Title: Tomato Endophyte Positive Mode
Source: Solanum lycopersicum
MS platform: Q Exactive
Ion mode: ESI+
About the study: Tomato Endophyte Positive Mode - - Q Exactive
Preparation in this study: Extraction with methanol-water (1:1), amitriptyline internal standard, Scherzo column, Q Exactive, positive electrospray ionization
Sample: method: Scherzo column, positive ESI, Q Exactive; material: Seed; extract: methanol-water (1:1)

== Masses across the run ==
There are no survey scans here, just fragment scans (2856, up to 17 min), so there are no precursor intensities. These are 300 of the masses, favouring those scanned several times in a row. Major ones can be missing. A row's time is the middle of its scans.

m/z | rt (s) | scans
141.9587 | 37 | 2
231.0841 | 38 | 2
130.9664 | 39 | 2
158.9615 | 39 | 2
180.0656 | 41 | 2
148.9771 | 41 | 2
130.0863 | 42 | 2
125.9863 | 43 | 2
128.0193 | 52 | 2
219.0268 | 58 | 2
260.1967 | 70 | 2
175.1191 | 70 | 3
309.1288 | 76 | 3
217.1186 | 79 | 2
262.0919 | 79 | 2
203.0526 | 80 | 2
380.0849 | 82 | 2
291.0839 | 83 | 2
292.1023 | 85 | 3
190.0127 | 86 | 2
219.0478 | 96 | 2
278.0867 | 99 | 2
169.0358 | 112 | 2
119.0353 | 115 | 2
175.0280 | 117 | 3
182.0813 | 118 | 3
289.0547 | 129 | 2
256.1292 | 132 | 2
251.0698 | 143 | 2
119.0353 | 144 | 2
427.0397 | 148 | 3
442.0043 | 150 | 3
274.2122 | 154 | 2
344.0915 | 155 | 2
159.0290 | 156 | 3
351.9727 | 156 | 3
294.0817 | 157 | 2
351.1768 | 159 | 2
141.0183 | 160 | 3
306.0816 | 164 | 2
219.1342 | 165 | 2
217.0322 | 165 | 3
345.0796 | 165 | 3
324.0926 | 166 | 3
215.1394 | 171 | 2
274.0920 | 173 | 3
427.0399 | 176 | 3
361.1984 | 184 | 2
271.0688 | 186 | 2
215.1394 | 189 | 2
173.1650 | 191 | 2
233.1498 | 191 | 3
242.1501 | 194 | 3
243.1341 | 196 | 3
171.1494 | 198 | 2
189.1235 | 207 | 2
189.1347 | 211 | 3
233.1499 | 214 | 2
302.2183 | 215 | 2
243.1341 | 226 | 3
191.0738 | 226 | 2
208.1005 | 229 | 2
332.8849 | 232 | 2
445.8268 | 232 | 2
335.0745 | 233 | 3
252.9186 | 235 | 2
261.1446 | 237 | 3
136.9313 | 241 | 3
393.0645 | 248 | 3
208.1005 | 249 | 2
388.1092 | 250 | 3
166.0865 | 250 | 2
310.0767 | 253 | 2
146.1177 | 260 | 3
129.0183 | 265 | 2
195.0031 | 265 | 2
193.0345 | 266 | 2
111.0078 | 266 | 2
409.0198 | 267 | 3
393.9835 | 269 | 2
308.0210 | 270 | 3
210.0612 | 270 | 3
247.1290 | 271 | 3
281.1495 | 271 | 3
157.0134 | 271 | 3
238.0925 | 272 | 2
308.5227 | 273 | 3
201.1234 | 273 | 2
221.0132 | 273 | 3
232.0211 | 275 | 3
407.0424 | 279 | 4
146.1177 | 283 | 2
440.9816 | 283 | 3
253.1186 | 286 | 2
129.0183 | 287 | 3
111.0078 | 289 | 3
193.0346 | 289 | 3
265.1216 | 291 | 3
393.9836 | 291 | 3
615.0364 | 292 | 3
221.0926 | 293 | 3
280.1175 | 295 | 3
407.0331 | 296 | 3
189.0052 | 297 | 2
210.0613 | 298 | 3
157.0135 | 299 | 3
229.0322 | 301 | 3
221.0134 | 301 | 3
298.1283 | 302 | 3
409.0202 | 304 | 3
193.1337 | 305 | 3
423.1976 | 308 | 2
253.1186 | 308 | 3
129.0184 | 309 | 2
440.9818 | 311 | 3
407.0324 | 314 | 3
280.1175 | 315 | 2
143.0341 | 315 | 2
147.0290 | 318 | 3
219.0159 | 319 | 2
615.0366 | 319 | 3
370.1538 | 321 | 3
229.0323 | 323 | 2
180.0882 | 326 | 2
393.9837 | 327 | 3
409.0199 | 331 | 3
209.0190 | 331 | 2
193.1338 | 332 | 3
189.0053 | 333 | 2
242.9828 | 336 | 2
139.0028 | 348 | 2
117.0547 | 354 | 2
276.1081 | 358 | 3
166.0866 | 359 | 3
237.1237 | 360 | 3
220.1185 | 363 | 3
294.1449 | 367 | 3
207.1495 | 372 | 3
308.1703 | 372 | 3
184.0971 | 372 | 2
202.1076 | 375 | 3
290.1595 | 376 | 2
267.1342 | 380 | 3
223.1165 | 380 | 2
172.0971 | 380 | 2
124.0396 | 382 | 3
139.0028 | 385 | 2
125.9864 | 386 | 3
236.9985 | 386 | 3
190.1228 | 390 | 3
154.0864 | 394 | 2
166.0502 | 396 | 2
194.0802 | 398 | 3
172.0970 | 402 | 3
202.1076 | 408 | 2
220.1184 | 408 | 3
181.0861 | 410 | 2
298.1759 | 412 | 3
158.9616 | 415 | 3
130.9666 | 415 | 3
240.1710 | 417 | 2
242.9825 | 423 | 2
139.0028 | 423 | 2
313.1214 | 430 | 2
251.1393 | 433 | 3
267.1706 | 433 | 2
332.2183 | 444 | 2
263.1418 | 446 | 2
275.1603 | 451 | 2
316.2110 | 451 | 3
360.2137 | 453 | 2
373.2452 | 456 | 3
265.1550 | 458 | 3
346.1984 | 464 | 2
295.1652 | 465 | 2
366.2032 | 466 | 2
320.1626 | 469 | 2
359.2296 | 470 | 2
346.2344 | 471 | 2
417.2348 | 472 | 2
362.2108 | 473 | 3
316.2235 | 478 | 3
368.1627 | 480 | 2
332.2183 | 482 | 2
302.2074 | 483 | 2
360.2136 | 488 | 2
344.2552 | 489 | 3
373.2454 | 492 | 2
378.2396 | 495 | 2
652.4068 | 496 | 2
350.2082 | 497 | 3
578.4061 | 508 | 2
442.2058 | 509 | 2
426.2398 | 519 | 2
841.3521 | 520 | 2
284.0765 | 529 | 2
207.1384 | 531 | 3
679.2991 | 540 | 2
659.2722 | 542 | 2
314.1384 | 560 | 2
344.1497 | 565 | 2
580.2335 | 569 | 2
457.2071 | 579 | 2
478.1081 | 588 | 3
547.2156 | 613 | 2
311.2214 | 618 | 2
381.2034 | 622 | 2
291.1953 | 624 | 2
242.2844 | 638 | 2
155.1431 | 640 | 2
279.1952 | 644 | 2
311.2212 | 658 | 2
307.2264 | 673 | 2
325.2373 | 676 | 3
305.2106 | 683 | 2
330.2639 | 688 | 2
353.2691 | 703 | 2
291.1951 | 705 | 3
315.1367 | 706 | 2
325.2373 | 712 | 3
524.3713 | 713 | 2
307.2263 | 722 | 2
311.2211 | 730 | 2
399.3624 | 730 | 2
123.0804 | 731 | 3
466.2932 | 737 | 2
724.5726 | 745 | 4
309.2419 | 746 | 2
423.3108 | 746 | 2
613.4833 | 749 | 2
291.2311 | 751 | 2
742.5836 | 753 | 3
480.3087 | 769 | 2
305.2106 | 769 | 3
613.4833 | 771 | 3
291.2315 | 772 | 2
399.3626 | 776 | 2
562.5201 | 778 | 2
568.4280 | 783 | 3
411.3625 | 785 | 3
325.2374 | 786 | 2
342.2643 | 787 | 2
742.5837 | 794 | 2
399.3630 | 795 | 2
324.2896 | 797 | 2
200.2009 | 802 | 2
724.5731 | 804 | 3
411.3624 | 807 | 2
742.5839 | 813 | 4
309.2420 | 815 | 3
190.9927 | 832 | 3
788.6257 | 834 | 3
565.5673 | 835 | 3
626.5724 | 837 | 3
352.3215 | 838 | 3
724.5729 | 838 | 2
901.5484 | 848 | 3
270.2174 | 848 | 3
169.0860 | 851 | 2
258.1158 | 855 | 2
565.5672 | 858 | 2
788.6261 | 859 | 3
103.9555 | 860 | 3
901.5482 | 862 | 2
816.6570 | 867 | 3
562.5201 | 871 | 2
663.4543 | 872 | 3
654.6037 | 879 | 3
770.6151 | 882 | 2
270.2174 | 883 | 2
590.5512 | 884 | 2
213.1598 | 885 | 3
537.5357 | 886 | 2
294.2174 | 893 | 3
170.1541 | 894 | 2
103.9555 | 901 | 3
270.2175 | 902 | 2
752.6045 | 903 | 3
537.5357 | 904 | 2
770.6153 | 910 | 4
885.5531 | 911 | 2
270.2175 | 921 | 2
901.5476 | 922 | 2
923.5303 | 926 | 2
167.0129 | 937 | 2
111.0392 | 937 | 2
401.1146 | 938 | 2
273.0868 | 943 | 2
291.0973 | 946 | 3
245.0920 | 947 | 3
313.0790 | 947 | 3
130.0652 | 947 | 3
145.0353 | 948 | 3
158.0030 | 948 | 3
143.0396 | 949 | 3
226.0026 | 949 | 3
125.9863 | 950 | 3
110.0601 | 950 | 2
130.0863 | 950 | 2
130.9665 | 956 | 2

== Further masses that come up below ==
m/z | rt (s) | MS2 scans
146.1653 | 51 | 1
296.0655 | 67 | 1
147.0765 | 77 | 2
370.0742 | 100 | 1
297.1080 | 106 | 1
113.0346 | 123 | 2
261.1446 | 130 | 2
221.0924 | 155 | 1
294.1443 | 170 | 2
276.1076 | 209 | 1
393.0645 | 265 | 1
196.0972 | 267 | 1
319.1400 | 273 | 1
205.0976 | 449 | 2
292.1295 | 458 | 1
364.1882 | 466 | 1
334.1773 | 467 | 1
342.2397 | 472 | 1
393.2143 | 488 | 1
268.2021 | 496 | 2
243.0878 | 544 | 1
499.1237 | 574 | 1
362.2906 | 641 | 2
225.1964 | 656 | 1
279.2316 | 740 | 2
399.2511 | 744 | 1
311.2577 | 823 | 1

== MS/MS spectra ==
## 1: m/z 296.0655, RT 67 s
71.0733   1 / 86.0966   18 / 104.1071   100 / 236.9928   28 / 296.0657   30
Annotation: Likely Glycero-3-phosphocholine, C[N+](C)(C)CCOP(=O)([O-])OCC(O)CO (C8H20NO6P, [M+K]+).
Peaks:
m/z 86.0966 C5H12N+
m/z 104.1071 C5H14NO+ choline
m/z 236.9928 C5H11KO6P+ (C3H9N lost)
m/z 296.0657 precursor
Structure candidates for C8H20NO6P [M+K]+, most likely first:
Glycero-3-phosphocholine, C[N+](C)(C)CCOP(=O)([O-])OCC(O)CO (0.87)
none of these (0.13)

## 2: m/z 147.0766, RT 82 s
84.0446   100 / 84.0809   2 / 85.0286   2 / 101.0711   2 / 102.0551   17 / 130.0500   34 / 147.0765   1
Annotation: [M+H]+, C5H10N2O3, N=C(O)CCC(N)C(=O)O, Glutamine [level 2].
Peaks:
m/z 84.0446 C4H6NO+ (CH5NO2 lost)
m/z 85.0286 C4H5O2+ (CH6N2O lost)
m/z 101.0711 C4H9N2O+ (CH2O2 lost)
m/z 102.0551 C4H8NO2+ (CH3NO lost)
m/z 130.0500 C5H8NO3+ (NH3 lost)
m/z 147.0765 precursor

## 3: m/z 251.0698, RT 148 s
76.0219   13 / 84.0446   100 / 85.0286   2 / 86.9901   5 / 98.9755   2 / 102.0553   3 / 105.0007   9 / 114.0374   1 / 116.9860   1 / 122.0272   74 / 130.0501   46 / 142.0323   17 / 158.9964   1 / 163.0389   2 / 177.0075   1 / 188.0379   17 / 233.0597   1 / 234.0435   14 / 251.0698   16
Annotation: Putatively gamma-Glutamylcysteine (C8H14N2O5S, [M+H]+): NC(CCC(=O)NC(CS)C(=O)O)C(=O)O.
Peaks:
m/z 76.0219 C2H6NS+ (C6H9NO5 lost)
m/z 84.0446 C4H6NO+ (C4H9NO4S lost)
m/z 86.9901 C3H3OS+ (C5H12N2O4 lost)
m/z 102.0553 C4H8NO2+ (C4H7NO3S lost)
m/z 105.0007 C3H5O2S+ (C5H10N2O3 lost)
m/z 122.0272 C3H8NO2S+ (C5H7NO3 lost)
m/z 130.0501 C5H8NO3+ (C3H7NO2S lost)
m/z 142.0323 C6H8NOS+ (C2H7NO4 lost)
m/z 188.0379 C7H10NO3S+ (CH5NO2 lost)
m/z 234.0435 C8H12NO5S+ (NH3 lost)
m/z 251.0698 precursor

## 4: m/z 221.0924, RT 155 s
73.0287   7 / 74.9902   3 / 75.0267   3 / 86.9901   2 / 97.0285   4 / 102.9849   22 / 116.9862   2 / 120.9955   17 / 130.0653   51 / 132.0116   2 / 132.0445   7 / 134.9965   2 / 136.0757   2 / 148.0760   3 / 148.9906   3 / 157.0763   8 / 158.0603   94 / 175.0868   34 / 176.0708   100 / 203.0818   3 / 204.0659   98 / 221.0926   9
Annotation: Tentatively Oxindolylalanine, NC(CC1C(=O)Nc2ccccc21)C(=O)O (C11H12N2O3, [M+H]+).
Peaks:
m/z 73.0287 C3H5O2+ (C8H8N2O lost)
m/z 130.0653 C9H8N+ (C2H5NO3 lost)
m/z 132.0445 C8H6NO+ (C3H7NO2 lost)
m/z 157.0763 C10H9N2+ (CH2O2 + H2O lost)
m/z 158.0603 C10H8NO+ (CH5NO2 lost)
m/z 175.0868 C10H11N2O+ (CH2O2 lost)
m/z 176.0708 C10H10NO2+ (CH3NO lost)
m/z 204.0659 C11H10NO3+ (NH3 lost)
m/z 221.0926 precursor
Structure candidates for C11H12N2O3 [M+H]+, most likely first:
Oxindolylalanine, NC(CC1C(=O)Nc2ccccc21)C(=O)O (0.59)
2-amino-3-(5-hydroxy-1H-indol-4-yl)propanoic acid, NC(Cc1c(O)ccc2[nH]ccc12)C(=O)O (0.04)
3-(4-oxo-2,3-dihydro-1H-quinazolin-2-yl)propanoic acid, O=C(O)CCC1NC(=O)c2ccccc2N1 (0.03)
none of these (0.34)

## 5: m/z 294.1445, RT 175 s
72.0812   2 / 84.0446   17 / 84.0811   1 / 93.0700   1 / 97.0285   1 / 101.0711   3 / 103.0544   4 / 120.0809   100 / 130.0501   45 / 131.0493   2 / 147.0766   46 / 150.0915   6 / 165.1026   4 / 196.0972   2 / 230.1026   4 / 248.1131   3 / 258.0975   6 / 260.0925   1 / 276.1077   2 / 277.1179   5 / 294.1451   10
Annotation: Level 3: C14H19N3O4 | [M+H]+ | Phe-Gln or isomer | NC(=O)CCC(NC(=O)C(N)Cc1ccccc1)C(=O)O.
Peaks:
m/z 84.0446 C4H6NO+
m/z 84.0811 C5H10N+
m/z 101.0711 C4H9N2O+ (C10H11NO3 lost)
m/z 120.0809 C8H10N+ (C6H10N2O4 lost)
m/z 130.0501 C5H8NO3+ (C9H12N2O lost)
m/z 131.0493 C9H7O+ (C5H13N3O3 lost)
m/z 147.0766 C5H11N2O3+ (C9H9NO lost)
m/z 165.1026 C9H13N2O+ (C5H7NO3 lost)
m/z 277.1179 C14H17N2O4+ (NH3 lost)
m/z 294.1451 precursor

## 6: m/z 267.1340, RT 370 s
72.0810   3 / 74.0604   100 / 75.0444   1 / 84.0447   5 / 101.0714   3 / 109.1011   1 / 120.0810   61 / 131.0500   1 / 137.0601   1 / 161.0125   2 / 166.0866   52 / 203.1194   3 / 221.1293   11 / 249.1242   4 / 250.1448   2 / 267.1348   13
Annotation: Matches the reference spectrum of H-Thr-Phe-OH. Formula C13H18N2O4, ion [M+H]+, structure CC(O)C(N)C(=O)NC(Cc1ccccc1)C(=O)O.
Peaks:
m/z 72.0810 C4H10N+ (C9H9NO4 lost)
m/z 74.0604 C3H8NO+ (C10H11NO3 lost)
m/z 84.0447 C4H6NO+ (C9H13NO3 lost)
m/z 101.0714 C4H9N2O+ (C9H10O3 lost)
m/z 120.0810 C8H10N+ phenylalanine immonium
m/z 131.0500 C9H7O+ (C4H12N2O3 lost)
m/z 137.0601 C8H9O2+ (C5H10N2O2 lost)
m/z 166.0866 C9H12NO2+ (C4H7NO2 lost)
m/z 221.1293 C12H17N2O2+ (CH2O2 lost)
m/z 249.1242 C13H17N2O3+ (H2O lost)
m/z 267.1348 precursor

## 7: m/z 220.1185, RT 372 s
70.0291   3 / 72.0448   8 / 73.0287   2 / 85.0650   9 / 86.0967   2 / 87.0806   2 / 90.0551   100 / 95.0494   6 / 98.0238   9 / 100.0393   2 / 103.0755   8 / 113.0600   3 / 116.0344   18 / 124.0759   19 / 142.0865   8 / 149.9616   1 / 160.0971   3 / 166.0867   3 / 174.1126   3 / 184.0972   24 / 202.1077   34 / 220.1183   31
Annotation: [M+H]+ of pantothenic acid (C9H17NO5); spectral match. CC(C)(CO)C(O)C(=O)NCCC(=O)O.
Peaks:
m/z 70.0291 C3H4NO+ (C6H14O4 lost)
m/z 72.0448 C3H6NO+ (C6H12O4 lost)
m/z 73.0287 C3H5O2+ (C6H13NO3 lost)
m/z 85.0650 C5H9O+ (C4H9NO4 lost)
m/z 86.0967 C5H12N+ (C4H6O5 lost)
m/z 87.0806 C5H11O+ (C4H7NO4 lost)
m/z 90.0551 C3H8NO2+ (C6H10O3 lost)
m/z 95.0494 C6H7O+
m/z 98.0238 C4H4NO2+
m/z 100.0393 C4H6NO2+ (C5H12O3 lost)
m/z 103.0755 C5H11O2+ (C4H7NO3 lost)
m/z 113.0600 C6H9O2+ (C3H9NO3 lost)
m/z 116.0344 C4H6NO3+ (C5H12O2 lost)
m/z 124.0759 C7H10NO+
m/z 142.0865 C7H12NO2+ (C2H6O3 lost)
m/z 160.0971 C7H14NO3+ (C2H4O2 lost)
m/z 166.0867 C9H12NO2+ (3 H2O lost)
m/z 174.1126 C8H16NO3+ (CH2O2 lost)
m/z 184.0972 C9H14NO3+ (2 H2O lost)
m/z 202.1077 C9H16NO4+ (H2O lost)
m/z 220.1183 precursor

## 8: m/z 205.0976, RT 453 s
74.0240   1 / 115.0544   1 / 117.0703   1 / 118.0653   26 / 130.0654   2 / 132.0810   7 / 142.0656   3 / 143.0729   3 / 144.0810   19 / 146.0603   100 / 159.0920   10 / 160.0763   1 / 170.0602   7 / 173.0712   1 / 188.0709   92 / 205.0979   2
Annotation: [M+H]+ of Tryptophan (C11H12N2O2); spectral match. NC(Cc1c[nH]c2ccccc12)C(=O)O The isomer O=C(O)CNCc1c[nH]c2ccccc12 fits about as well.
Peaks:
m/z 74.0240 C2H4NO2+ (C9H9N lost)
m/z 115.0544 C9H7+ (C2H6N2O2 lost)
m/z 117.0703 C9H9+ (C2H4N2O2 lost)
m/z 118.0653 C8H8N+ (C3H5NO2 lost)
m/z 130.0654 C9H8N+ (C2H5NO2 lost)
m/z 132.0810 C9H10N+ (C2H3NO2 lost)
m/z 142.0656 C10H8N+ (CH5NO2 lost)
m/z 144.0810 C10H10N+ (CH3NO2 lost)
m/z 146.0603 C9H8NO+ (C2H5NO lost)
m/z 159.0920 C10H11N2+ (CH2O2 lost)
m/z 160.0763 C10H10NO+ (CH3NO lost)
m/z 170.0602 C11H8NO+ (H2O + NH3 lost)
m/z 188.0709 C11H10NO2+ (NH3 lost)
m/z 205.0979 precursor

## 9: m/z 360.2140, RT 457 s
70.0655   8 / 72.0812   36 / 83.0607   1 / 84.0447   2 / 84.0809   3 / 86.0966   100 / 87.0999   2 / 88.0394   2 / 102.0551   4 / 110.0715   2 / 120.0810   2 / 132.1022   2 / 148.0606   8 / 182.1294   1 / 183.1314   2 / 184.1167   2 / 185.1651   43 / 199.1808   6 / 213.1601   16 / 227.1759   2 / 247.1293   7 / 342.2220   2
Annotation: [M+H]+ of C16H29N3O6; a weak lead is Ile-Val-Glu, CCC(C)C(N)C(=O)NC(C(=O)NC(CCC(=O)O)C(=O)O)C(C)C or something close to it.
Peaks:
m/z 70.0655 C4H8N+
m/z 72.0812 C4H10N+
m/z 86.0966 C5H12N+
m/z 148.0606 C5H10NO4+
m/z 185.1651 C10H21N2O+ (C6H9NO5 lost)
m/z 199.1808 C11H23N2O+ (C5H7NO5 lost)
m/z 213.1601 C11H21N2O2+ (C5H9NO4 lost)
m/z 247.1293 C10H19N2O5+ (C6H11NO lost)
Structure candidates for C16H29N3O6 [M+H]+, most likely first:
Ile-Val-Glu, CCC(C)C(N)C(=O)NC(C(=O)NC(CCC(=O)O)C(=O)O)C(C)C (0.29)
Leu-Val-Glu, CC(C)CC(N)C(=O)NC(C(=O)NC(CCC(=O)O)C(=O)O)C(C)C (0.06)
Val-Ile-Glu, CCC(C)C(NC(=O)C(N)C(C)C)C(=O)NC(CCC(=O)O)C(=O)O (0.04)
none of these (0.61)

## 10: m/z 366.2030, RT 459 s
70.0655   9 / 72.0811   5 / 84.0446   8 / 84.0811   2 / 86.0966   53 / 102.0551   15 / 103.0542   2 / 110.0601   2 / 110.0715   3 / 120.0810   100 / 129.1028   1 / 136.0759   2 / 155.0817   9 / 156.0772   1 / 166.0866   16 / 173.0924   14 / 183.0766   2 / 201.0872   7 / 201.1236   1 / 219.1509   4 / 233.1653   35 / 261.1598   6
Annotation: [M+H]+ of C18H27N3O5; a weak lead is Phe-Leu-Ser, CC(C)CC(NC(=O)C(N)Cc1ccccc1)C(=O)NC(CO)C(=O)O or something close to it. Class: Polypeptides.
Peaks:
m/z 70.0655 C4H8N+
m/z 72.0811 C4H10N+
m/z 84.0446 C4H6NO+
m/z 86.0966 C5H12N+
m/z 102.0551 C4H8NO2+
m/z 120.0810 C8H10N+
m/z 155.0817 C7H11N2O2+
m/z 166.0866 C9H12NO2+
m/z 173.0924 C7H13N2O3+ (C11H15NO2 lost)
m/z 201.0872 C8H13N2O4+ (C10H15NO lost)
m/z 233.1653 C14H21N2O+ (C4H7NO4 lost)
m/z 261.1598 C15H21N2O2+ (C3H7NO3 lost)
Structure candidates for C18H27N3O5 [M+H]+, most likely first:
Phe-Ile-Ser, CCC(C)C(NC(=O)C(N)Cc1ccccc1)C(=O)NC(CO)C(=O)O (0.17)
Phe-Leu-Ser, CC(C)CC(NC(=O)C(N)Cc1ccccc1)C(=O)NC(CO)C(=O)O (0.17)
Leu-Phe-Ser, CC(C)CC(N)C(=O)NC(Cc1ccccc1)C(=O)NC(CO)C(=O)O (0.03)
none of these (0.63)

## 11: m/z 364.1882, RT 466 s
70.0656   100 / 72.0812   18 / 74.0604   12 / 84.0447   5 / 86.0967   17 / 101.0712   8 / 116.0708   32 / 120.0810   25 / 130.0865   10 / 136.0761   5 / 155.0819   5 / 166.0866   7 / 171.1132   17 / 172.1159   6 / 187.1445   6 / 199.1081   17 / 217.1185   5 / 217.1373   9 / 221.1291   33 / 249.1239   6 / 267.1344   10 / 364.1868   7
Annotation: [M+H]+ of C18H25N3O5; a weak lead is Thr-Phe-Pro, CC(O)C(N)C(=O)NC(Cc1ccccc1)C(=O)N1CCCC1C(=O)O or something close to it.
Peaks:
m/z 70.0656 C4H8N+
m/z 72.0812 C4H10N+
m/z 74.0604 C3H8NO+
m/z 84.0447 C4H6NO+
m/z 86.0967 C5H12N+
m/z 101.0712 C4H9N2O+
m/z 116.0708 C5H10NO2+
m/z 120.0810 C8H10N+
m/z 130.0865 C6H12NO2+
m/z 136.0761 C8H10NO+
m/z 155.0819 C7H11N2O2+
m/z 166.0866 C9H12NO2+ (C9H14N2O3 lost)
m/z 171.1132 C8H15N2O2+ (C10H11NO3 lost)
m/z 187.1445 C9H19N2O2+ (C9H7NO3 lost)
m/z 199.1081 C9H15N2O3+ (C9H11NO2 lost)
m/z 217.1185 C9H17N2O4+ (C9H9NO lost)
m/z 221.1291 C12H17N2O2+ (C6H9NO3 lost)
m/z 249.1239 C13H17N2O3+ (C5H9NO2 lost)
m/z 267.1344 C13H19N2O4+ (C5H7NO lost)
m/z 364.1868 precursor
Structure candidates for C18H25N3O5 [M+H]+, most likely first:
Thr-Phe-Pro, CC(O)C(N)C(=O)NC(Cc1ccccc1)C(=O)N1CCCC1C(=O)O (0.41)
Pro-Thr-Phe, CC(O)C(NC(=O)C1CCCN1)C(=O)NC(Cc1ccccc1)C(=O)O (0.04)
Phe-Thr-Pro, CC(O)C(NC(=O)C(N)Cc1ccccc1)C(=O)N1CCCC1C(=O)O (0.03)
none of these (0.52)

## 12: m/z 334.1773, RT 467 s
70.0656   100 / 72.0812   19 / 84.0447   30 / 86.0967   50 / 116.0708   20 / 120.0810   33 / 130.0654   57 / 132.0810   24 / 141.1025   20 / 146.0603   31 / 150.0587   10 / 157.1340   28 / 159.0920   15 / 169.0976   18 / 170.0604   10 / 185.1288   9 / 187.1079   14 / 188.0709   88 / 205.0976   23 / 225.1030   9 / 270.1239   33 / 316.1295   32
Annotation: Likely Pro-Ala-Phe, CC(NC(=O)C1CCCN1)C(=O)NC(Cc1ccccc1)C(=O)O or a close isomer (C17H23N3O4, [M+H]+). Class: Polypeptides.
Peaks:
m/z 70.0656 C4H8N+
m/z 72.0812 C4H10N+
m/z 84.0447 C4H6NO+
m/z 86.0967 C5H12N+
m/z 116.0708 C5H10NO2+
m/z 120.0810 C8H10N+
m/z 130.0654 C9H8N+
m/z 132.0810 C9H10N+
m/z 141.1025 C7H13N2O+ (C10H11NO3 lost)
m/z 146.0603 C9H8NO+ (C8H16N2O3 lost)
m/z 157.1340 C8H17N2O+ (C9H7NO3 lost)
m/z 159.0920 C10H11N2+ (C7H13NO4 lost)
m/z 169.0976 C8H13N2O2+ (C9H11NO2 lost)
m/z 170.0604 C11H8NO+ (C6H16N2O3 lost)
m/z 185.1288 C9H17N2O2+ (C8H7NO2 lost)
m/z 187.1079 C8H15N2O3+ (C9H9NO lost)
m/z 188.0709 C11H10NO2+ (C6H14N2O2 lost)
m/z 205.0976 C11H13N2O2+ (C6H11NO2 lost)
m/z 225.1030 C14H13N2O+
m/z 270.1239 C15H16N3O2+

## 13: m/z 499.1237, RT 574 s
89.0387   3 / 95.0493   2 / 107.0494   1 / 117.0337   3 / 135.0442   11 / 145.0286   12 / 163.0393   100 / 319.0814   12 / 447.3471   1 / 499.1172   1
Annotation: Isochlorogenic acid A, C25H24O12, [M+H-H2O]+, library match (level 2). SMILES O=C(C=Cc1ccc(O)c(O)c1)OC1CC(O)(C(=O)O)CC(OC(=O)C=Cc2ccc(O)c(O)c2)C1O The isomer Cynarin (O=C(C=Cc1ccc(O)c(O)c1)OC1CC(OC(=O)C=Cc2ccc(O)c(O)c2)(C(=O)O)CC(O)C1O) fits about as well.
Peaks:
m/z 89.0387 C7H5+
m/z 95.0493 C6H7O+
m/z 117.0337 C8H5O+
m/z 135.0442 C8H7O2+
m/z 145.0286 C9H5O2+
m/z 163.0393 C9H7O3+
m/z 319.0814 C16H15O7+ (C9H8O4 lost)

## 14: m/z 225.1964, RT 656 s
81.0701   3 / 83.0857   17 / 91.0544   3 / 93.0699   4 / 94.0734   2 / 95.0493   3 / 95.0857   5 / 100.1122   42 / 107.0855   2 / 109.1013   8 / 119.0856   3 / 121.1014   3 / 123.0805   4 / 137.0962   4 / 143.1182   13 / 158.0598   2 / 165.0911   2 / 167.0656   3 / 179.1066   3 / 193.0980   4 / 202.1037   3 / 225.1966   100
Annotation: Tentatively Dicyclohexylurea, O=C(NC1CCCCC1)NC1CCCCC1 (C13H24N2O, [M+H]+).
Peaks:
m/z 81.0701 C6H9+ (C7H16N2O lost)
m/z 83.0857 C6H11+ (C7H14N2O lost)
m/z 91.0544 C7H7+
m/z 93.0699 C7H9+ (C6H16N2O lost)
m/z 95.0493 C6H7O+ (C7H18N2 lost)
m/z 95.0857 C7H11+ (C6H14N2O lost)
m/z 100.1122 C6H14N+ (C7H11NO lost)
m/z 107.0855 C8H11+ (C5H14N2O lost)
m/z 109.1013 C8H13+ (C5H12N2O lost)
m/z 119.0856 C9H11+
m/z 121.1014 C9H13+ (C4H12N2O lost)
m/z 123.0805 C8H11O+ (C5H14N2 lost)
m/z 137.0962 C9H13O+ (C4H12N2 lost)
m/z 143.1182 C7H15N2O+ (C6H10 lost)
m/z 225.1966 precursor
Structure candidates for C13H24N2O [M+H]+, most likely first:
Dicyclohexylurea, O=C(NC1CCCCC1)NC1CCCCC1 (0.67)
none of these (0.33)

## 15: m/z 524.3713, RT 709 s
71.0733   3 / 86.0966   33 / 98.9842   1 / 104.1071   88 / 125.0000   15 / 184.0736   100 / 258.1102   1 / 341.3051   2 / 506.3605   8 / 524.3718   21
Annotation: Fragments are those of a lysophosphatidylcholine. Mass fits LPC 18:0, C26H54NO7P, as [M+H]+.
Peaks:
m/z 86.0966 C5H12N+
m/z 104.1071 C5H14NO+
m/z 125.0000 C2H6O4P+
m/z 184.0736 C5H15NO4P+
m/z 506.3605 C26H53NO6P+ (H2O lost)
m/z 524.3718 precursor

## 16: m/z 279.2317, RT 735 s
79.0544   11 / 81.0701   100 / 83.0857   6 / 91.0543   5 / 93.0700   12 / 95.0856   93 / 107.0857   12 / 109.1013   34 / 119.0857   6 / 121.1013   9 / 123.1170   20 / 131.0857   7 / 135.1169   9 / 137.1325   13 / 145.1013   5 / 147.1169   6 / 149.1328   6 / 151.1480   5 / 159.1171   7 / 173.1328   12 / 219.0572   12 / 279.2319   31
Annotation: Lipid FA 18:3 (C18H30O2, [M+H]+), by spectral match.
Peaks:
m/z 79.0544 C6H7+
m/z 81.0701 C6H9+ (C12H22O2 lost)
m/z 83.0857 C6H11+ (C12H20O2 lost)
m/z 91.0543 C7H7+ (C11H24O2 lost)
m/z 93.0700 C7H9+ (C11H22O2 lost)
m/z 95.0856 C7H11+ (C11H20O2 lost)
m/z 107.0857 C8H11+ (C10H20O2 lost)
m/z 109.1013 C8H13+ (C10H18O2 lost)
m/z 119.0857 C9H11+ (C9H20O2 lost)
m/z 121.1013 C9H13+ (C9H18O2 lost)
m/z 123.1170 C9H15+ (C9H16O2 lost)
m/z 131.0857 C10H11+
m/z 135.1169 C10H15+ (C8H16O2 lost)
m/z 137.1325 C10H17+ (C8H14O2 lost)
m/z 145.1013 C11H13+
m/z 147.1169 C11H15+ (C7H16O2 lost)
m/z 149.1328 C11H17+ (C7H14O2 lost)
m/z 151.1480 C11H19+ (C7H12O2 lost)
m/z 279.2319 precursor

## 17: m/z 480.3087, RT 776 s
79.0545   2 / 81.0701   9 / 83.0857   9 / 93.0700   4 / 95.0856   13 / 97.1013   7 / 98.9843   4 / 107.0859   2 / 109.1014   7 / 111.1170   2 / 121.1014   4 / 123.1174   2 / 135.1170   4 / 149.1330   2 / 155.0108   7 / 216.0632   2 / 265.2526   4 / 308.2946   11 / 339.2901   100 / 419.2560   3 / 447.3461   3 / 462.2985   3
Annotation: lysophosphatidylethanolamine; LPE 18:1; C23H46NO7P; [M+H]+.
Peaks:
m/z 81.0701 C6H9+
m/z 83.0857 C6H11+
m/z 95.0856 C7H11+
m/z 97.1013 C7H13+
m/z 109.1014 C8H13+
m/z 121.1014 C9H13+
m/z 155.0108 C3H8O5P+
m/z 265.2526 C18H33O+
m/z 308.2946 C20H38NO+ (C3H9O6P lost)
m/z 339.2901 C21H39O3+ (C2H8NO4P lost)

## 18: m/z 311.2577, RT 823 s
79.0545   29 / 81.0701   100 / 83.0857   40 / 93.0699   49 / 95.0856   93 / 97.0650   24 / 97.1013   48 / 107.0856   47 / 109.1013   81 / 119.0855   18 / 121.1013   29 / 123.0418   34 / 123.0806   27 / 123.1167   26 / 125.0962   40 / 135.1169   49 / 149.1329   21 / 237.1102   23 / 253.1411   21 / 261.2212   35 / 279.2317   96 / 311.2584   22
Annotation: Probably FA 18:2;O methyl ester, C19H34O3, as [M+H]+.
Peaks:
m/z 79.0545 C6H7+
m/z 81.0701 C6H9+
m/z 83.0857 C6H11+
m/z 93.0699 C7H9+
m/z 95.0856 C7H11+
m/z 97.0650 C6H9O+
m/z 97.1013 C7H13+
m/z 107.0856 C8H11+
m/z 109.1013 C8H13+
m/z 119.0855 C9H11+
m/z 121.1013 C9H13+ (C10H22O3 lost)
m/z 123.0806 C8H11O+ (C11H24O2 lost)
m/z 123.1167 C9H15+ (C10H20O3 lost)
m/z 125.0962 C8H13O+ (C11H22O2 lost)
m/z 135.1169 C10H15+ (C9H20O3 lost)
m/z 149.1329 C11H17+ (C8H18O3 lost)
m/z 261.2212 C18H29O+
m/z 279.2317 C18H31O2+ (CH4O lost)
m/z 311.2584 precursor

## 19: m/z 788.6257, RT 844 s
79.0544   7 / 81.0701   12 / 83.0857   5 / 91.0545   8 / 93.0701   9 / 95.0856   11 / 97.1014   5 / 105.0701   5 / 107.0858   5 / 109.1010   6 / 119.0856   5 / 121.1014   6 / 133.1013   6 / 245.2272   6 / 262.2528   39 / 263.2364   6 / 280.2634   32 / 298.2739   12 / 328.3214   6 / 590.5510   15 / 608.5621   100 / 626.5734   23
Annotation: Tentatively the lipid HexCer 38:1;O4 (C44H85NO10, [M+H]+).
Peaks:
m/z 79.0544 C6H7+
m/z 81.0701 C6H9+
m/z 83.0857 C6H11+
m/z 91.0545 C7H7+
m/z 93.0701 C7H9+
m/z 95.0856 C7H11+
m/z 97.1014 C7H13+
m/z 105.0701 C8H9+
m/z 107.0858 C8H11+
m/z 109.1010 C8H13+
m/z 119.0856 C9H11+
m/z 121.1014 C9H13+
m/z 133.1013 C10H13+
m/z 245.2272 C18H29+
m/z 262.2528 C18H32N+
m/z 263.2364 C18H31O+
m/z 280.2634 C18H34NO+
m/z 298.2739 C18H36NO2+
m/z 328.3214 C20H42NO2+
m/z 590.5510 C38H72NO3+ (C6H14O7 lost)
m/z 608.5621 C38H74NO4+ (C6H12O6 lost)
m/z 626.5734 C38H76NO5+ (C6H10O5 lost)

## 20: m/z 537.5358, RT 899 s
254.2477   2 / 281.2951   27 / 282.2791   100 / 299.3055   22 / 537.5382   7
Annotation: Likely N-[2-(hexadecanoylamino)ethyl]hexadecanamide, CCCCCCCCCCCCCCCC(=O)NCCNC(=O)CCCCCCCCCCCCCCC or a close isomer (C34H68N2O2, [M+H]+).
Peaks:
m/z 281.2951 C18H37N2+
m/z 282.2791 C18H36NO+
m/z 299.3055 C18H39N2O+
m/z 537.5382 precursor

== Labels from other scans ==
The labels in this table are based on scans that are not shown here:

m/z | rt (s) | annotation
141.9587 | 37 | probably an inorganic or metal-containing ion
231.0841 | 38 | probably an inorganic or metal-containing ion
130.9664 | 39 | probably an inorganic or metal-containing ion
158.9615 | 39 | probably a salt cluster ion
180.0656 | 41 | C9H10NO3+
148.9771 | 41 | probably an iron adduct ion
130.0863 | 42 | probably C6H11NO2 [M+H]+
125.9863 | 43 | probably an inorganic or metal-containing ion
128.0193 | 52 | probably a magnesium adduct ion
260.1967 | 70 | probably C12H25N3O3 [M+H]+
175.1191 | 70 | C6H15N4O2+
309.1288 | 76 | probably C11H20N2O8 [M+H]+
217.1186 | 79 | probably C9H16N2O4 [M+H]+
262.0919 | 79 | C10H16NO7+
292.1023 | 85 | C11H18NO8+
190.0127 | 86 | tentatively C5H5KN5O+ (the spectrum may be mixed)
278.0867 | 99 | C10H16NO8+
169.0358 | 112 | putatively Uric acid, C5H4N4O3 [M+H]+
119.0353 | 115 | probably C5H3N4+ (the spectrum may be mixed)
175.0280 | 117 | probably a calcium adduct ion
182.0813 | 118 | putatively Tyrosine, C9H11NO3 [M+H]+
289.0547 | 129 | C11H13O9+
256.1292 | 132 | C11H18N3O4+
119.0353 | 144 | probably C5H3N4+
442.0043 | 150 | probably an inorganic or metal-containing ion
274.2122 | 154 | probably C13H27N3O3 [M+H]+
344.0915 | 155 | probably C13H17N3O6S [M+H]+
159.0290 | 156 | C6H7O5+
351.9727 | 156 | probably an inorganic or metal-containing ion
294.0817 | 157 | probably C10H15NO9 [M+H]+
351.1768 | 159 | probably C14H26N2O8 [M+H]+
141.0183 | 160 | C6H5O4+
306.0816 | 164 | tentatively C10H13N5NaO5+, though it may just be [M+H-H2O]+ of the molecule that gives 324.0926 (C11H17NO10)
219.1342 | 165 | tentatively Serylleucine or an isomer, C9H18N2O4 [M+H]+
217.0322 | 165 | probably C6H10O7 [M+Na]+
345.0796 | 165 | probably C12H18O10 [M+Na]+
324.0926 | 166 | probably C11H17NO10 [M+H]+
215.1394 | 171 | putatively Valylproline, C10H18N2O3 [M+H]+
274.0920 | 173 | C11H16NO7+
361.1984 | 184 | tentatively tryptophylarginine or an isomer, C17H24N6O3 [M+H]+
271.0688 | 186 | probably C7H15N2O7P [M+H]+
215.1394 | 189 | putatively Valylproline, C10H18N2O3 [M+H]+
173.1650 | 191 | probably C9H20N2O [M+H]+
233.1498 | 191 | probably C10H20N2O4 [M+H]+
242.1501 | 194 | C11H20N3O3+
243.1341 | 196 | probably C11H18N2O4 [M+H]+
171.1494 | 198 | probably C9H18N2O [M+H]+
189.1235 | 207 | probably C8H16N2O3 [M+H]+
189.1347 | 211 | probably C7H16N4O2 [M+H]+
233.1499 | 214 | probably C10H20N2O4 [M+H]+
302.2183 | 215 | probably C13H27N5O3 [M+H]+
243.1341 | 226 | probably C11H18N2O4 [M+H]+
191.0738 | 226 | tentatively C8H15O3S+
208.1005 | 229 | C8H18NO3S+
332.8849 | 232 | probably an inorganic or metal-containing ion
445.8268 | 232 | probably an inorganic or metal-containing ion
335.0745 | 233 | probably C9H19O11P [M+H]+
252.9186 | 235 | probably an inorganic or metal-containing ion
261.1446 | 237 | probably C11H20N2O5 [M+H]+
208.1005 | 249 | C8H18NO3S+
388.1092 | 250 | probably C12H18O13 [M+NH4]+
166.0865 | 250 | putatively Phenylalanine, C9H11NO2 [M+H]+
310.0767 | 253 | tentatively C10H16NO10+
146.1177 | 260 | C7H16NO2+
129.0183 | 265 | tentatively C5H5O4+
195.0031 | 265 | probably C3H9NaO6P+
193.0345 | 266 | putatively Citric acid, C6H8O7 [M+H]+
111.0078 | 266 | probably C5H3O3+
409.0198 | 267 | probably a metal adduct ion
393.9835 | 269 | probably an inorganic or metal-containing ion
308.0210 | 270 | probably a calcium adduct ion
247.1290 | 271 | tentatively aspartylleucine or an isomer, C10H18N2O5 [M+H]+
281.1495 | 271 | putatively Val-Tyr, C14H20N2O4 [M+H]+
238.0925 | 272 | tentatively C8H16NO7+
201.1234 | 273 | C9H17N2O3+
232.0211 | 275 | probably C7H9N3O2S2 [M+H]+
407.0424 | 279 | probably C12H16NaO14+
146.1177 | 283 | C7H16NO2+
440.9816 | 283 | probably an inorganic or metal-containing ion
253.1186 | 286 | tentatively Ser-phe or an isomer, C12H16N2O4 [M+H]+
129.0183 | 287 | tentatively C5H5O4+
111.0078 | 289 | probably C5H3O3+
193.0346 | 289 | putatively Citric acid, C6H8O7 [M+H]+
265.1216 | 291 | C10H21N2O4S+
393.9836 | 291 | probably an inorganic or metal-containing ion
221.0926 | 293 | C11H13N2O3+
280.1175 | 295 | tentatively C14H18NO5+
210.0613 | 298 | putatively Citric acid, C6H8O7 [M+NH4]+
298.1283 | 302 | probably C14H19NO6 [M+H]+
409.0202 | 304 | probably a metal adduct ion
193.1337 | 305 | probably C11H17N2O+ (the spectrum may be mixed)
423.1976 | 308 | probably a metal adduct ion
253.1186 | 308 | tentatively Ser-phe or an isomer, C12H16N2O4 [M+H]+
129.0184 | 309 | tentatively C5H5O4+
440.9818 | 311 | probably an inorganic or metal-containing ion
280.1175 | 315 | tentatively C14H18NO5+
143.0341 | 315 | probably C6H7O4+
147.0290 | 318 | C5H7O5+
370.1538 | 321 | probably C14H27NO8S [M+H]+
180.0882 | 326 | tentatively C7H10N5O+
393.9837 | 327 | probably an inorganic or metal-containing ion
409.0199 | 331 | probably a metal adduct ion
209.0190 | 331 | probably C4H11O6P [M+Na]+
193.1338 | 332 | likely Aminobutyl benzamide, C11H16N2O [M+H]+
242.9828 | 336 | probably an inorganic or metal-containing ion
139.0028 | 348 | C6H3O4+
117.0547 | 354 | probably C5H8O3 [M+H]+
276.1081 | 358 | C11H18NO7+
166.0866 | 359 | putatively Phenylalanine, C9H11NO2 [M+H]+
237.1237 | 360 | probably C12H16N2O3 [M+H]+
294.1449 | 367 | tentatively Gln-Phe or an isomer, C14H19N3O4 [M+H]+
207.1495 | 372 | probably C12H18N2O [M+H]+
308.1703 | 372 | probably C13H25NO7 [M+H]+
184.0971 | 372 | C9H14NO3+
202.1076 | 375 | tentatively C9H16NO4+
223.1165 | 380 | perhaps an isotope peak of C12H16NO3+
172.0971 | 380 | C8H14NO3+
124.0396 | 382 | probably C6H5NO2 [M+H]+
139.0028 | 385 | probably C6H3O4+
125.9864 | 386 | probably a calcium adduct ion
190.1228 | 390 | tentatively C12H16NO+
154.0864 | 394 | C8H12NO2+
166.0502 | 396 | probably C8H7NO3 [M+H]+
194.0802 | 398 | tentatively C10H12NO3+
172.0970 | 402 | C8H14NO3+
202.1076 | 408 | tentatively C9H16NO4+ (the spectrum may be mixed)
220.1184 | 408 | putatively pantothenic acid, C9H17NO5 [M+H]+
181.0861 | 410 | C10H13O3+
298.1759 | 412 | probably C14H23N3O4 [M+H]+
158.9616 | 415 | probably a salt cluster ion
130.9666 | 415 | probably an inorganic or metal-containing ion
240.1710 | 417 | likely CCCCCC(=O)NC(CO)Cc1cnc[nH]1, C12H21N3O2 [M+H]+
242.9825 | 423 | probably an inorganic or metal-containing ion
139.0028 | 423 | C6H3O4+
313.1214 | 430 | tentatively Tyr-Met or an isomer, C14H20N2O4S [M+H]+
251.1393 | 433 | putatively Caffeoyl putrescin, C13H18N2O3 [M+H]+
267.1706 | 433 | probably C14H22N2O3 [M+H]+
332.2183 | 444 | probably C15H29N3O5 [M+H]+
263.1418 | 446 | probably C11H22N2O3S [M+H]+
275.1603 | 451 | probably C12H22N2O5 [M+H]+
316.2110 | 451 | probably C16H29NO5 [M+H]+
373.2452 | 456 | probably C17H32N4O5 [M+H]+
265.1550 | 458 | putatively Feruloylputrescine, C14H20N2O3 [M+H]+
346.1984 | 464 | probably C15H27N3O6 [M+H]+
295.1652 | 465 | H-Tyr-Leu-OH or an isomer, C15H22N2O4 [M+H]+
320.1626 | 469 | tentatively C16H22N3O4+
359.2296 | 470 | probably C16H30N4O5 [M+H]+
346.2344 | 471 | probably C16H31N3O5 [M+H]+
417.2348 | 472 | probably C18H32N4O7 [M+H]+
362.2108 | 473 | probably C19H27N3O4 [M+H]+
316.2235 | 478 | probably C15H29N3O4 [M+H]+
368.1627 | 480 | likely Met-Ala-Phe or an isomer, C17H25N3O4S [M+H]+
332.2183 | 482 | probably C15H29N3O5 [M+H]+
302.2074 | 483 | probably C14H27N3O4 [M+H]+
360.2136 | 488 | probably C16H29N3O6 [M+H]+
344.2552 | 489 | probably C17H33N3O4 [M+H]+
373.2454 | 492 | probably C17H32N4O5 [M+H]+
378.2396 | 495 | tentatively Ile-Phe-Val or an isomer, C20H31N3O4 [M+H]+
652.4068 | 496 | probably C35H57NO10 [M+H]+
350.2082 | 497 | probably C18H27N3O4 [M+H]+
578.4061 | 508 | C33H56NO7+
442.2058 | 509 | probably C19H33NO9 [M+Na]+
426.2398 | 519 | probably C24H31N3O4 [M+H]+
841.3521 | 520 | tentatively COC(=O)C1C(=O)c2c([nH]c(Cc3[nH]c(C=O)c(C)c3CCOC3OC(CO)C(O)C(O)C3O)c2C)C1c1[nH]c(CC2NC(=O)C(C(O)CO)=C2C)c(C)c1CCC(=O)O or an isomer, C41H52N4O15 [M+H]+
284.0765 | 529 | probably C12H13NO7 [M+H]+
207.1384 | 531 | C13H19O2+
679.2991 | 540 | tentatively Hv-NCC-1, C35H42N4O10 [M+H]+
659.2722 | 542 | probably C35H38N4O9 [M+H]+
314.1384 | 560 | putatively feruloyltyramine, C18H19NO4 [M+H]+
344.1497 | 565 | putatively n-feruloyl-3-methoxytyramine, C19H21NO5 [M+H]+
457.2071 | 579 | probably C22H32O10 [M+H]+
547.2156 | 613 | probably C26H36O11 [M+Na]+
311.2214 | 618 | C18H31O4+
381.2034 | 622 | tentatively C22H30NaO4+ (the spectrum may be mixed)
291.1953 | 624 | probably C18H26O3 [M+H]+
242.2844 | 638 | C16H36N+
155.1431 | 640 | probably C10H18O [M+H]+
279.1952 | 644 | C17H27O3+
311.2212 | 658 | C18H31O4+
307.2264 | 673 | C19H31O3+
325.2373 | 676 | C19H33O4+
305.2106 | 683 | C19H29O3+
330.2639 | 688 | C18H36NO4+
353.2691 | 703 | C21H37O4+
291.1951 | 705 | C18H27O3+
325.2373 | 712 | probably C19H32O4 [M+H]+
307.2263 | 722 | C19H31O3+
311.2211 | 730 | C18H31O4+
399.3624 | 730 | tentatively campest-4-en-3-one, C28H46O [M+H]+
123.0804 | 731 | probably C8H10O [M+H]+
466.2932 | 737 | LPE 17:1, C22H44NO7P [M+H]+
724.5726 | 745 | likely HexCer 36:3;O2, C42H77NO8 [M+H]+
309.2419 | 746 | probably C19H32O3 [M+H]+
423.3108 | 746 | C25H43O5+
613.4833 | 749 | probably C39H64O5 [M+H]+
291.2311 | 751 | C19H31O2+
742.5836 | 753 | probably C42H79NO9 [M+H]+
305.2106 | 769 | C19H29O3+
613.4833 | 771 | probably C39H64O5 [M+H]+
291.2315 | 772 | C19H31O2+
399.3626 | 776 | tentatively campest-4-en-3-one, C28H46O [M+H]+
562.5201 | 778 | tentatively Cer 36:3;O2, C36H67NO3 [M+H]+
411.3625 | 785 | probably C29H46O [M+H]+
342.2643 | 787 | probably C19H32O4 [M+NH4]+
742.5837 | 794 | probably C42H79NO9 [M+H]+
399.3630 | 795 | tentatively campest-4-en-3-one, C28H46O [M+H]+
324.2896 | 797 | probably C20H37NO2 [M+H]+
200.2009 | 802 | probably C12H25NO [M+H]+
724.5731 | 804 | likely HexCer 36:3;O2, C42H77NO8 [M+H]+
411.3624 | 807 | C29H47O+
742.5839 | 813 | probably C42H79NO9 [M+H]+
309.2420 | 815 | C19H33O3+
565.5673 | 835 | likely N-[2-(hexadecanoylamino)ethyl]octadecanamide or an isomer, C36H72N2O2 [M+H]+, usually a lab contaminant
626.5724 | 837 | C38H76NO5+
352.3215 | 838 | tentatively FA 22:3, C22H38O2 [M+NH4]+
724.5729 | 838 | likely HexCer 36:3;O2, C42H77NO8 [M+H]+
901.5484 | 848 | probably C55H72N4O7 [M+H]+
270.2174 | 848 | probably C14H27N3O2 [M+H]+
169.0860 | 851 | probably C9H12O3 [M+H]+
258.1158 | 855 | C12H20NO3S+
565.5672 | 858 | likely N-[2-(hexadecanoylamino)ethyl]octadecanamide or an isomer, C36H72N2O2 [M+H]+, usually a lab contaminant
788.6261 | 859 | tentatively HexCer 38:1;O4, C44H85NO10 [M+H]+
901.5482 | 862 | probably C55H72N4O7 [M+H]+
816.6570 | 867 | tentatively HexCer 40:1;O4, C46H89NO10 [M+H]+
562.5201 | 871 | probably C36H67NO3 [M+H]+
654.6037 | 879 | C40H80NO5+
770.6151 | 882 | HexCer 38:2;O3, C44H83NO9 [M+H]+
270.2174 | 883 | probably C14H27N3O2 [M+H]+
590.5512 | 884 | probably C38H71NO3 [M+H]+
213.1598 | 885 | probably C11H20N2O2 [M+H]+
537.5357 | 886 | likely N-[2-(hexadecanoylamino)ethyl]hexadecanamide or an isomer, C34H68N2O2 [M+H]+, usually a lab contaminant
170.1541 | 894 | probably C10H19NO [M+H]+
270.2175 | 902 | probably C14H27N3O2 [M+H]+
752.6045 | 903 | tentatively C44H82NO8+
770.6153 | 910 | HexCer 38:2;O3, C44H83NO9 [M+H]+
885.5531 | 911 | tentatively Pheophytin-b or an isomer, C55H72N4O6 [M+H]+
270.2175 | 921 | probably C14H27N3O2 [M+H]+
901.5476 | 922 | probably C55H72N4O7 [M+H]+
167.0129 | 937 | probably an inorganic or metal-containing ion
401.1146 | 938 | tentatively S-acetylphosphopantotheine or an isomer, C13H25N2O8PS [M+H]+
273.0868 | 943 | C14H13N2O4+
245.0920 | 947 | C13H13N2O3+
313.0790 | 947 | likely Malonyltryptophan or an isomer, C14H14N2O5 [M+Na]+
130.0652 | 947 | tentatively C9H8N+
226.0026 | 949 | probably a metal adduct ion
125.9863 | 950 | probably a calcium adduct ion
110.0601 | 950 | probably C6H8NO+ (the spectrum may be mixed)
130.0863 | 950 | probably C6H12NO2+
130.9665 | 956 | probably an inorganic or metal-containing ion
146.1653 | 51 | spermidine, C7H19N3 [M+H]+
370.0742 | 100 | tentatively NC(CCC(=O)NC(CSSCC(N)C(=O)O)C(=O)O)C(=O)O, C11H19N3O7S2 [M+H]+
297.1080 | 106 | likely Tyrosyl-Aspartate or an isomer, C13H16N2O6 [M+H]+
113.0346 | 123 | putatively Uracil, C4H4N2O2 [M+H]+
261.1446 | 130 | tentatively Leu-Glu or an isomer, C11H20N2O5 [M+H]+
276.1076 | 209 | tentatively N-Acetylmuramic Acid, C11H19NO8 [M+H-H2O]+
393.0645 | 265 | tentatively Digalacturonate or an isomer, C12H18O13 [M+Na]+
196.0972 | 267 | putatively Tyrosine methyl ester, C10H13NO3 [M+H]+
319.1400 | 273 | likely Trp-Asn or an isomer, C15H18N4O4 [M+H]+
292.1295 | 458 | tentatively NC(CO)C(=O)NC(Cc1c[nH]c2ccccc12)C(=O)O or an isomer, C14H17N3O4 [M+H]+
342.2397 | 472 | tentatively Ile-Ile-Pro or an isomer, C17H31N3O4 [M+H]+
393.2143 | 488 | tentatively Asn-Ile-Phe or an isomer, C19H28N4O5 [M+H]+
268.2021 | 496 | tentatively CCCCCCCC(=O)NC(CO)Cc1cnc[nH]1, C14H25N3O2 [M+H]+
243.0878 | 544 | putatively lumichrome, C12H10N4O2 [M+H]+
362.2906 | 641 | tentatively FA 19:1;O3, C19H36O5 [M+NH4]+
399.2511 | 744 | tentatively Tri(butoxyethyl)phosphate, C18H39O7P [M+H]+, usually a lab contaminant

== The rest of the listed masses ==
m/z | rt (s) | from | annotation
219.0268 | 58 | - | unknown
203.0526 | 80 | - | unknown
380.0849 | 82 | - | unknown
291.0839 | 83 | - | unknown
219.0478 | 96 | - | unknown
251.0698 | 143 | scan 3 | putatively gamma-Glutamylcysteine, C8H14N2O5S [M+H]+
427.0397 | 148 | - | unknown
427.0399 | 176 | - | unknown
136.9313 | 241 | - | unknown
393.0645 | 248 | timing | probably [M+Na]+ of the molecule that gives 388.1092 (C12H18O13)
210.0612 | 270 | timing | probably [M+NH4]+ of the molecule that gives 193.0345 (putatively Citric acid)
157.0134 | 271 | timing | probably [M+H-2H2O]+ of the molecule that gives 193.0345 (putatively Citric acid)
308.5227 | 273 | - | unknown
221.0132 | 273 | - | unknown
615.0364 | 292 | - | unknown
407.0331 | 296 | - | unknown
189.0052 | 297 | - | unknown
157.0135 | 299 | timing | probably [M+H-2H2O]+ of the molecule that gives 210.0613 (putatively Citric acid)
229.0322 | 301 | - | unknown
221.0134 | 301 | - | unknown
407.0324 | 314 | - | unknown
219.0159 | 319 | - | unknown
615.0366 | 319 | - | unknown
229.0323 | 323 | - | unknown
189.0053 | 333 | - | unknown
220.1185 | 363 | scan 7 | putatively pantothenic acid, C9H17NO5 [M+H]+
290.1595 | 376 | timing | probably [M+H-H2O]+ of the molecule that gives 308.1703 (C13H25NO7)
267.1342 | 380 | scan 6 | putatively H-Thr-Phe-OH, C13H18N2O4 [M+H]+
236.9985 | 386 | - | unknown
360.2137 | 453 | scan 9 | tentatively Ile-Val-Glu or an isomer, C16H29N3O6 [M+H]+
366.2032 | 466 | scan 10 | tentatively Phe-Leu-Ser or an isomer, C18H27N3O5 [M+H]+
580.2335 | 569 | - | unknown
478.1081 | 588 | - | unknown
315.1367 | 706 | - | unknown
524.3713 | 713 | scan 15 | LPC 18:0, C26H54NO7P [M+H]+
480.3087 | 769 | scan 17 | LPE 18:1, C23H46NO7P [M+H]+
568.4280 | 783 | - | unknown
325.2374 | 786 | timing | probably [M+H]+ of the molecule that gives 342.2643 (C19H32O4)
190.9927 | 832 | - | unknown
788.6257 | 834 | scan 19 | tentatively HexCer 38:1;O4, C44H85NO10 [M+H]+
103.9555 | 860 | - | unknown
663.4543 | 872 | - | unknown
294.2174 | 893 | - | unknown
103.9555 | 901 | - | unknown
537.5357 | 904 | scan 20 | likely N-[2-(hexadecanoylamino)ethyl]hexadecanamide or an isomer, C34H68N2O2 [M+H]+, usually a lab contaminant
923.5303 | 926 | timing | probably [M+Na]+ of the molecule that gives 901.5476 (C55H72N4O7)
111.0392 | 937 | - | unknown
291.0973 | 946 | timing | probably [M+H]+ of the molecule that gives 313.0790 (likely Malonyltryptophan or an isomer)
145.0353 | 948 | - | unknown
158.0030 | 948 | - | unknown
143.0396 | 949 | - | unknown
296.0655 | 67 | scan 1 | likely Glycero-3-phosphocholine, C8H20NO6P [M+K]+
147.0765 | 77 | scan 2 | putatively Glutamine, C5H10N2O3 [M+H]+
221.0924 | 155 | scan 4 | tentatively Oxindolylalanine, C11H12N2O3 [M+H]+
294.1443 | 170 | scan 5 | tentatively Phe-Gln or an isomer, C14H19N3O4 [M+H]+
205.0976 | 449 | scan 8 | putatively Tryptophan or an isomer, C11H12N2O2 [M+H]+
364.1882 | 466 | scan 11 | tentatively Thr-Phe-Pro or an isomer, C18H25N3O5 [M+H]+
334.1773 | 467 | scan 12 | likely Pro-Ala-Phe or an isomer, C17H23N3O4 [M+H]+
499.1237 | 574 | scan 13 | putatively Isochlorogenic acid A or an isomer, C25H24O12 [M+H-H2O]+
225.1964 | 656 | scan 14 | tentatively Dicyclohexylurea, C13H24N2O [M+H]+, usually a lab contaminant
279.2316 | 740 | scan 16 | putatively FA 18:3, C18H30O2 [M+H]+
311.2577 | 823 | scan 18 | likely FA 18:2;O methyl ester, C19H34O3 [M+H]+

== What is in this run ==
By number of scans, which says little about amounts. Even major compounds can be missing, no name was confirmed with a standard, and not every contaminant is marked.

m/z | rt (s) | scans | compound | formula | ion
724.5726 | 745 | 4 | likely HexCer 36:3;O2 | C42H77NO8 | [M+H]+
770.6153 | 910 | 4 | HexCer 38:2;O3 | C44H83NO9 | [M+H]+
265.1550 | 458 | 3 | putatively Feruloylputrescine | C14H20N2O3 | [M+H]+
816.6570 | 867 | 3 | tentatively HexCer 40:1;O4 | C46H89NO10 | [M+H]+
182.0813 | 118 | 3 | putatively Tyrosine | C9H11NO3 | [M+H]+
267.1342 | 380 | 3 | putatively H-Thr-Phe-OH | C13H18N2O4 | [M+H]+
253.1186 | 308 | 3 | tentatively Ser-phe or an isomer | C12H16N2O4 | [M+H]+
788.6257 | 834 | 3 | tentatively HexCer 38:1;O4 | C44H85NO10 | [M+H]+
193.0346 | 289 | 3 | putatively Citric acid | C6H8O7 | [M+H]+
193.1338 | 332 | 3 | likely Aminobutyl benzamide | C11H16N2O | [M+H]+
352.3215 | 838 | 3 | tentatively FA 22:3 | C22H38O2 | [M+NH4]+
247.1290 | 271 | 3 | tentatively aspartylleucine or an isomer | C10H18N2O5 | [M+H]+
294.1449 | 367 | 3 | tentatively Gln-Phe or an isomer | C14H19N3O4 | [M+H]+
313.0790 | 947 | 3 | likely Malonyltryptophan or an isomer | C14H14N2O5 | [M+Na]+
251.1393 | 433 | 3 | putatively Caffeoyl putrescin | C13H18N2O3 | [M+H]+
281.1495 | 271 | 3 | putatively Val-Tyr | C14H20N2O4 | [M+H]+
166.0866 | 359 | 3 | putatively Phenylalanine | C9H11NO2 | [M+H]+
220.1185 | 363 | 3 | putatively pantothenic acid | C9H17NO5 | [M+H]+
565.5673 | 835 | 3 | likely N-[2-(hexadecanoylamino)ethyl]octadecanamide or an isomer, usually a lab contaminant | C36H72N2O2 | [M+H]+
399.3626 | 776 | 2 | tentatively campest-4-en-3-one | C28H46O | [M+H]+
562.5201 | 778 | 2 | tentatively Cer 36:3;O2 | C36H67NO3 | [M+H]+
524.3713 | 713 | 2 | LPC 18:0 | C26H54NO7P | [M+H]+
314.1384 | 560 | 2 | putatively feruloyltyramine | C18H19NO4 | [M+H]+
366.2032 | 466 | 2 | tentatively Phe-Leu-Ser or an isomer | C18H27N3O5 | [M+H]+
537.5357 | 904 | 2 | likely N-[2-(hexadecanoylamino)ethyl]hexadecanamide or an isomer, usually a lab contaminant | C34H68N2O2 | [M+H]+
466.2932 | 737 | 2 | LPE 17:1 | C22H44NO7P | [M+H]+
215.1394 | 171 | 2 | putatively Valylproline | C10H18N2O3 | [M+H]+
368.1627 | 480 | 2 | likely Met-Ala-Phe or an isomer | C17H25N3O4S | [M+H]+
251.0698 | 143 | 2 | putatively gamma-Glutamylcysteine | C8H14N2O5S | [M+H]+
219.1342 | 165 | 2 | tentatively Serylleucine or an isomer | C9H18N2O4 | [M+H]+
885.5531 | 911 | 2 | tentatively Pheophytin-b or an isomer | C55H72N4O6 | [M+H]+
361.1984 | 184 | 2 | tentatively tryptophylarginine or an isomer | C17H24N6O3 | [M+H]+
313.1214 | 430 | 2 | tentatively Tyr-Met or an isomer | C14H20N2O4S | [M+H]+
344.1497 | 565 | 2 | putatively n-feruloyl-3-methoxytyramine | C19H21NO5 | [M+H]+
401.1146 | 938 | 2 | tentatively S-acetylphosphopantotheine or an isomer | C13H25N2O8PS | [M+H]+
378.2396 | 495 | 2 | tentatively Ile-Phe-Val or an isomer | C20H31N3O4 | [M+H]+
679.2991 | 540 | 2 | tentatively Hv-NCC-1 | C35H42N4O10 | [M+H]+
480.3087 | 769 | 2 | LPE 18:1 | C23H46NO7P | [M+H]+
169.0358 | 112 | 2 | putatively Uric acid | C5H4N4O3 | [M+H]+
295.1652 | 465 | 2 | H-Tyr-Leu-OH or an isomer | C15H22N2O4 | [M+H]+
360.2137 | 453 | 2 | tentatively Ile-Val-Glu or an isomer | C16H29N3O6 | [M+H]+
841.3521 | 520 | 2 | tentatively COC(=O)C1C(=O)c2c([nH]c(Cc3[nH]c(C=O)c(C)c3CCOC3OC(CO)C(O)C(O)C3O)c2C)C1c1[nH]c(CC2NC(=O)C(C(O)CO)=C2C)c(C)c1CCC(=O)O or an isomer | C41H52N4O15 | [M+H]+
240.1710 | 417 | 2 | likely CCCCCC(=O)NC(CO)Cc1cnc[nH]1 | C12H21N3O2 | [M+H]+
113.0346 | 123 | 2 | putatively Uracil | C4H4N2O2 | [M+H]+
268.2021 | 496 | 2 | tentatively CCCCCCCC(=O)NC(CO)Cc1cnc[nH]1 | C14H25N3O2 | [M+H]+
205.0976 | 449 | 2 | putatively Tryptophan or an isomer | C11H12N2O2 | [M+H]+
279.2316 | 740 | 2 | putatively FA 18:3 | C18H30O2 | [M+H]+
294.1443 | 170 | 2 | tentatively Phe-Gln or an isomer | C14H19N3O4 | [M+H]+
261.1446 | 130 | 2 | tentatively Leu-Glu or an isomer | C11H20N2O5 | [M+H]+
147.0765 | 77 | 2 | putatively Glutamine | C5H10N2O3 | [M+H]+
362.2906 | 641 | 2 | tentatively FA 19:1;O3 | C19H36O5 | [M+NH4]+
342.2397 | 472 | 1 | tentatively Ile-Ile-Pro or an isomer | C17H31N3O4 | [M+H]+
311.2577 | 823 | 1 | likely FA 18:2;O methyl ester | C19H34O3 | [M+H]+
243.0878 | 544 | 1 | putatively lumichrome | C12H10N4O2 | [M+H]+
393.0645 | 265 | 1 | tentatively Digalacturonate or an isomer | C12H18O13 | [M+Na]+
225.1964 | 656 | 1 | tentatively Dicyclohexylurea, usually a lab contaminant | C13H24N2O | [M+H]+
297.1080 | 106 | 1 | likely Tyrosyl-Aspartate or an isomer | C13H16N2O6 | [M+H]+
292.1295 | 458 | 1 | tentatively NC(CO)C(=O)NC(Cc1c[nH]c2ccccc12)C(=O)O or an isomer | C14H17N3O4 | [M+H]+
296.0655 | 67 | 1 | likely Glycero-3-phosphocholine | C8H20NO6P | [M+K]+
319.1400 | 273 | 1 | likely Trp-Asn or an isomer | C15H18N4O4 | [M+H]+
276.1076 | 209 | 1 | tentatively N-Acetylmuramic Acid | C11H19NO8 | [M+H-H2O]+
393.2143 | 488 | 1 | tentatively Asn-Ile-Phe or an isomer | C19H28N4O5 | [M+H]+
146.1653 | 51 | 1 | spermidine | C7H19N3 | [M+H]+
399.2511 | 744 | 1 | tentatively Tri(butoxyethyl)phosphate, usually a lab contaminant | C18H39O7P | [M+H]+
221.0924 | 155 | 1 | tentatively Oxindolylalanine | C11H12N2O3 | [M+H]+
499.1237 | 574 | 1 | putatively Isochlorogenic acid A or an isomer | C25H24O12 | [M+H-H2O]+
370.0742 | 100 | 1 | tentatively NC(CCC(=O)NC(CSSCC(N)C(=O)O)C(=O)O)C(=O)O | C11H19N3O7S2 | [M+H]+
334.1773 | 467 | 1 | likely Pro-Ala-Phe or an isomer | C17H23N3O4 | [M+H]+
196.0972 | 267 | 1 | putatively Tyrosine methyl ester | C10H13NO3 | [M+H]+
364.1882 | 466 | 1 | tentatively Thr-Phe-Pro or an isomer | C18H25N3O5 | [M+H]+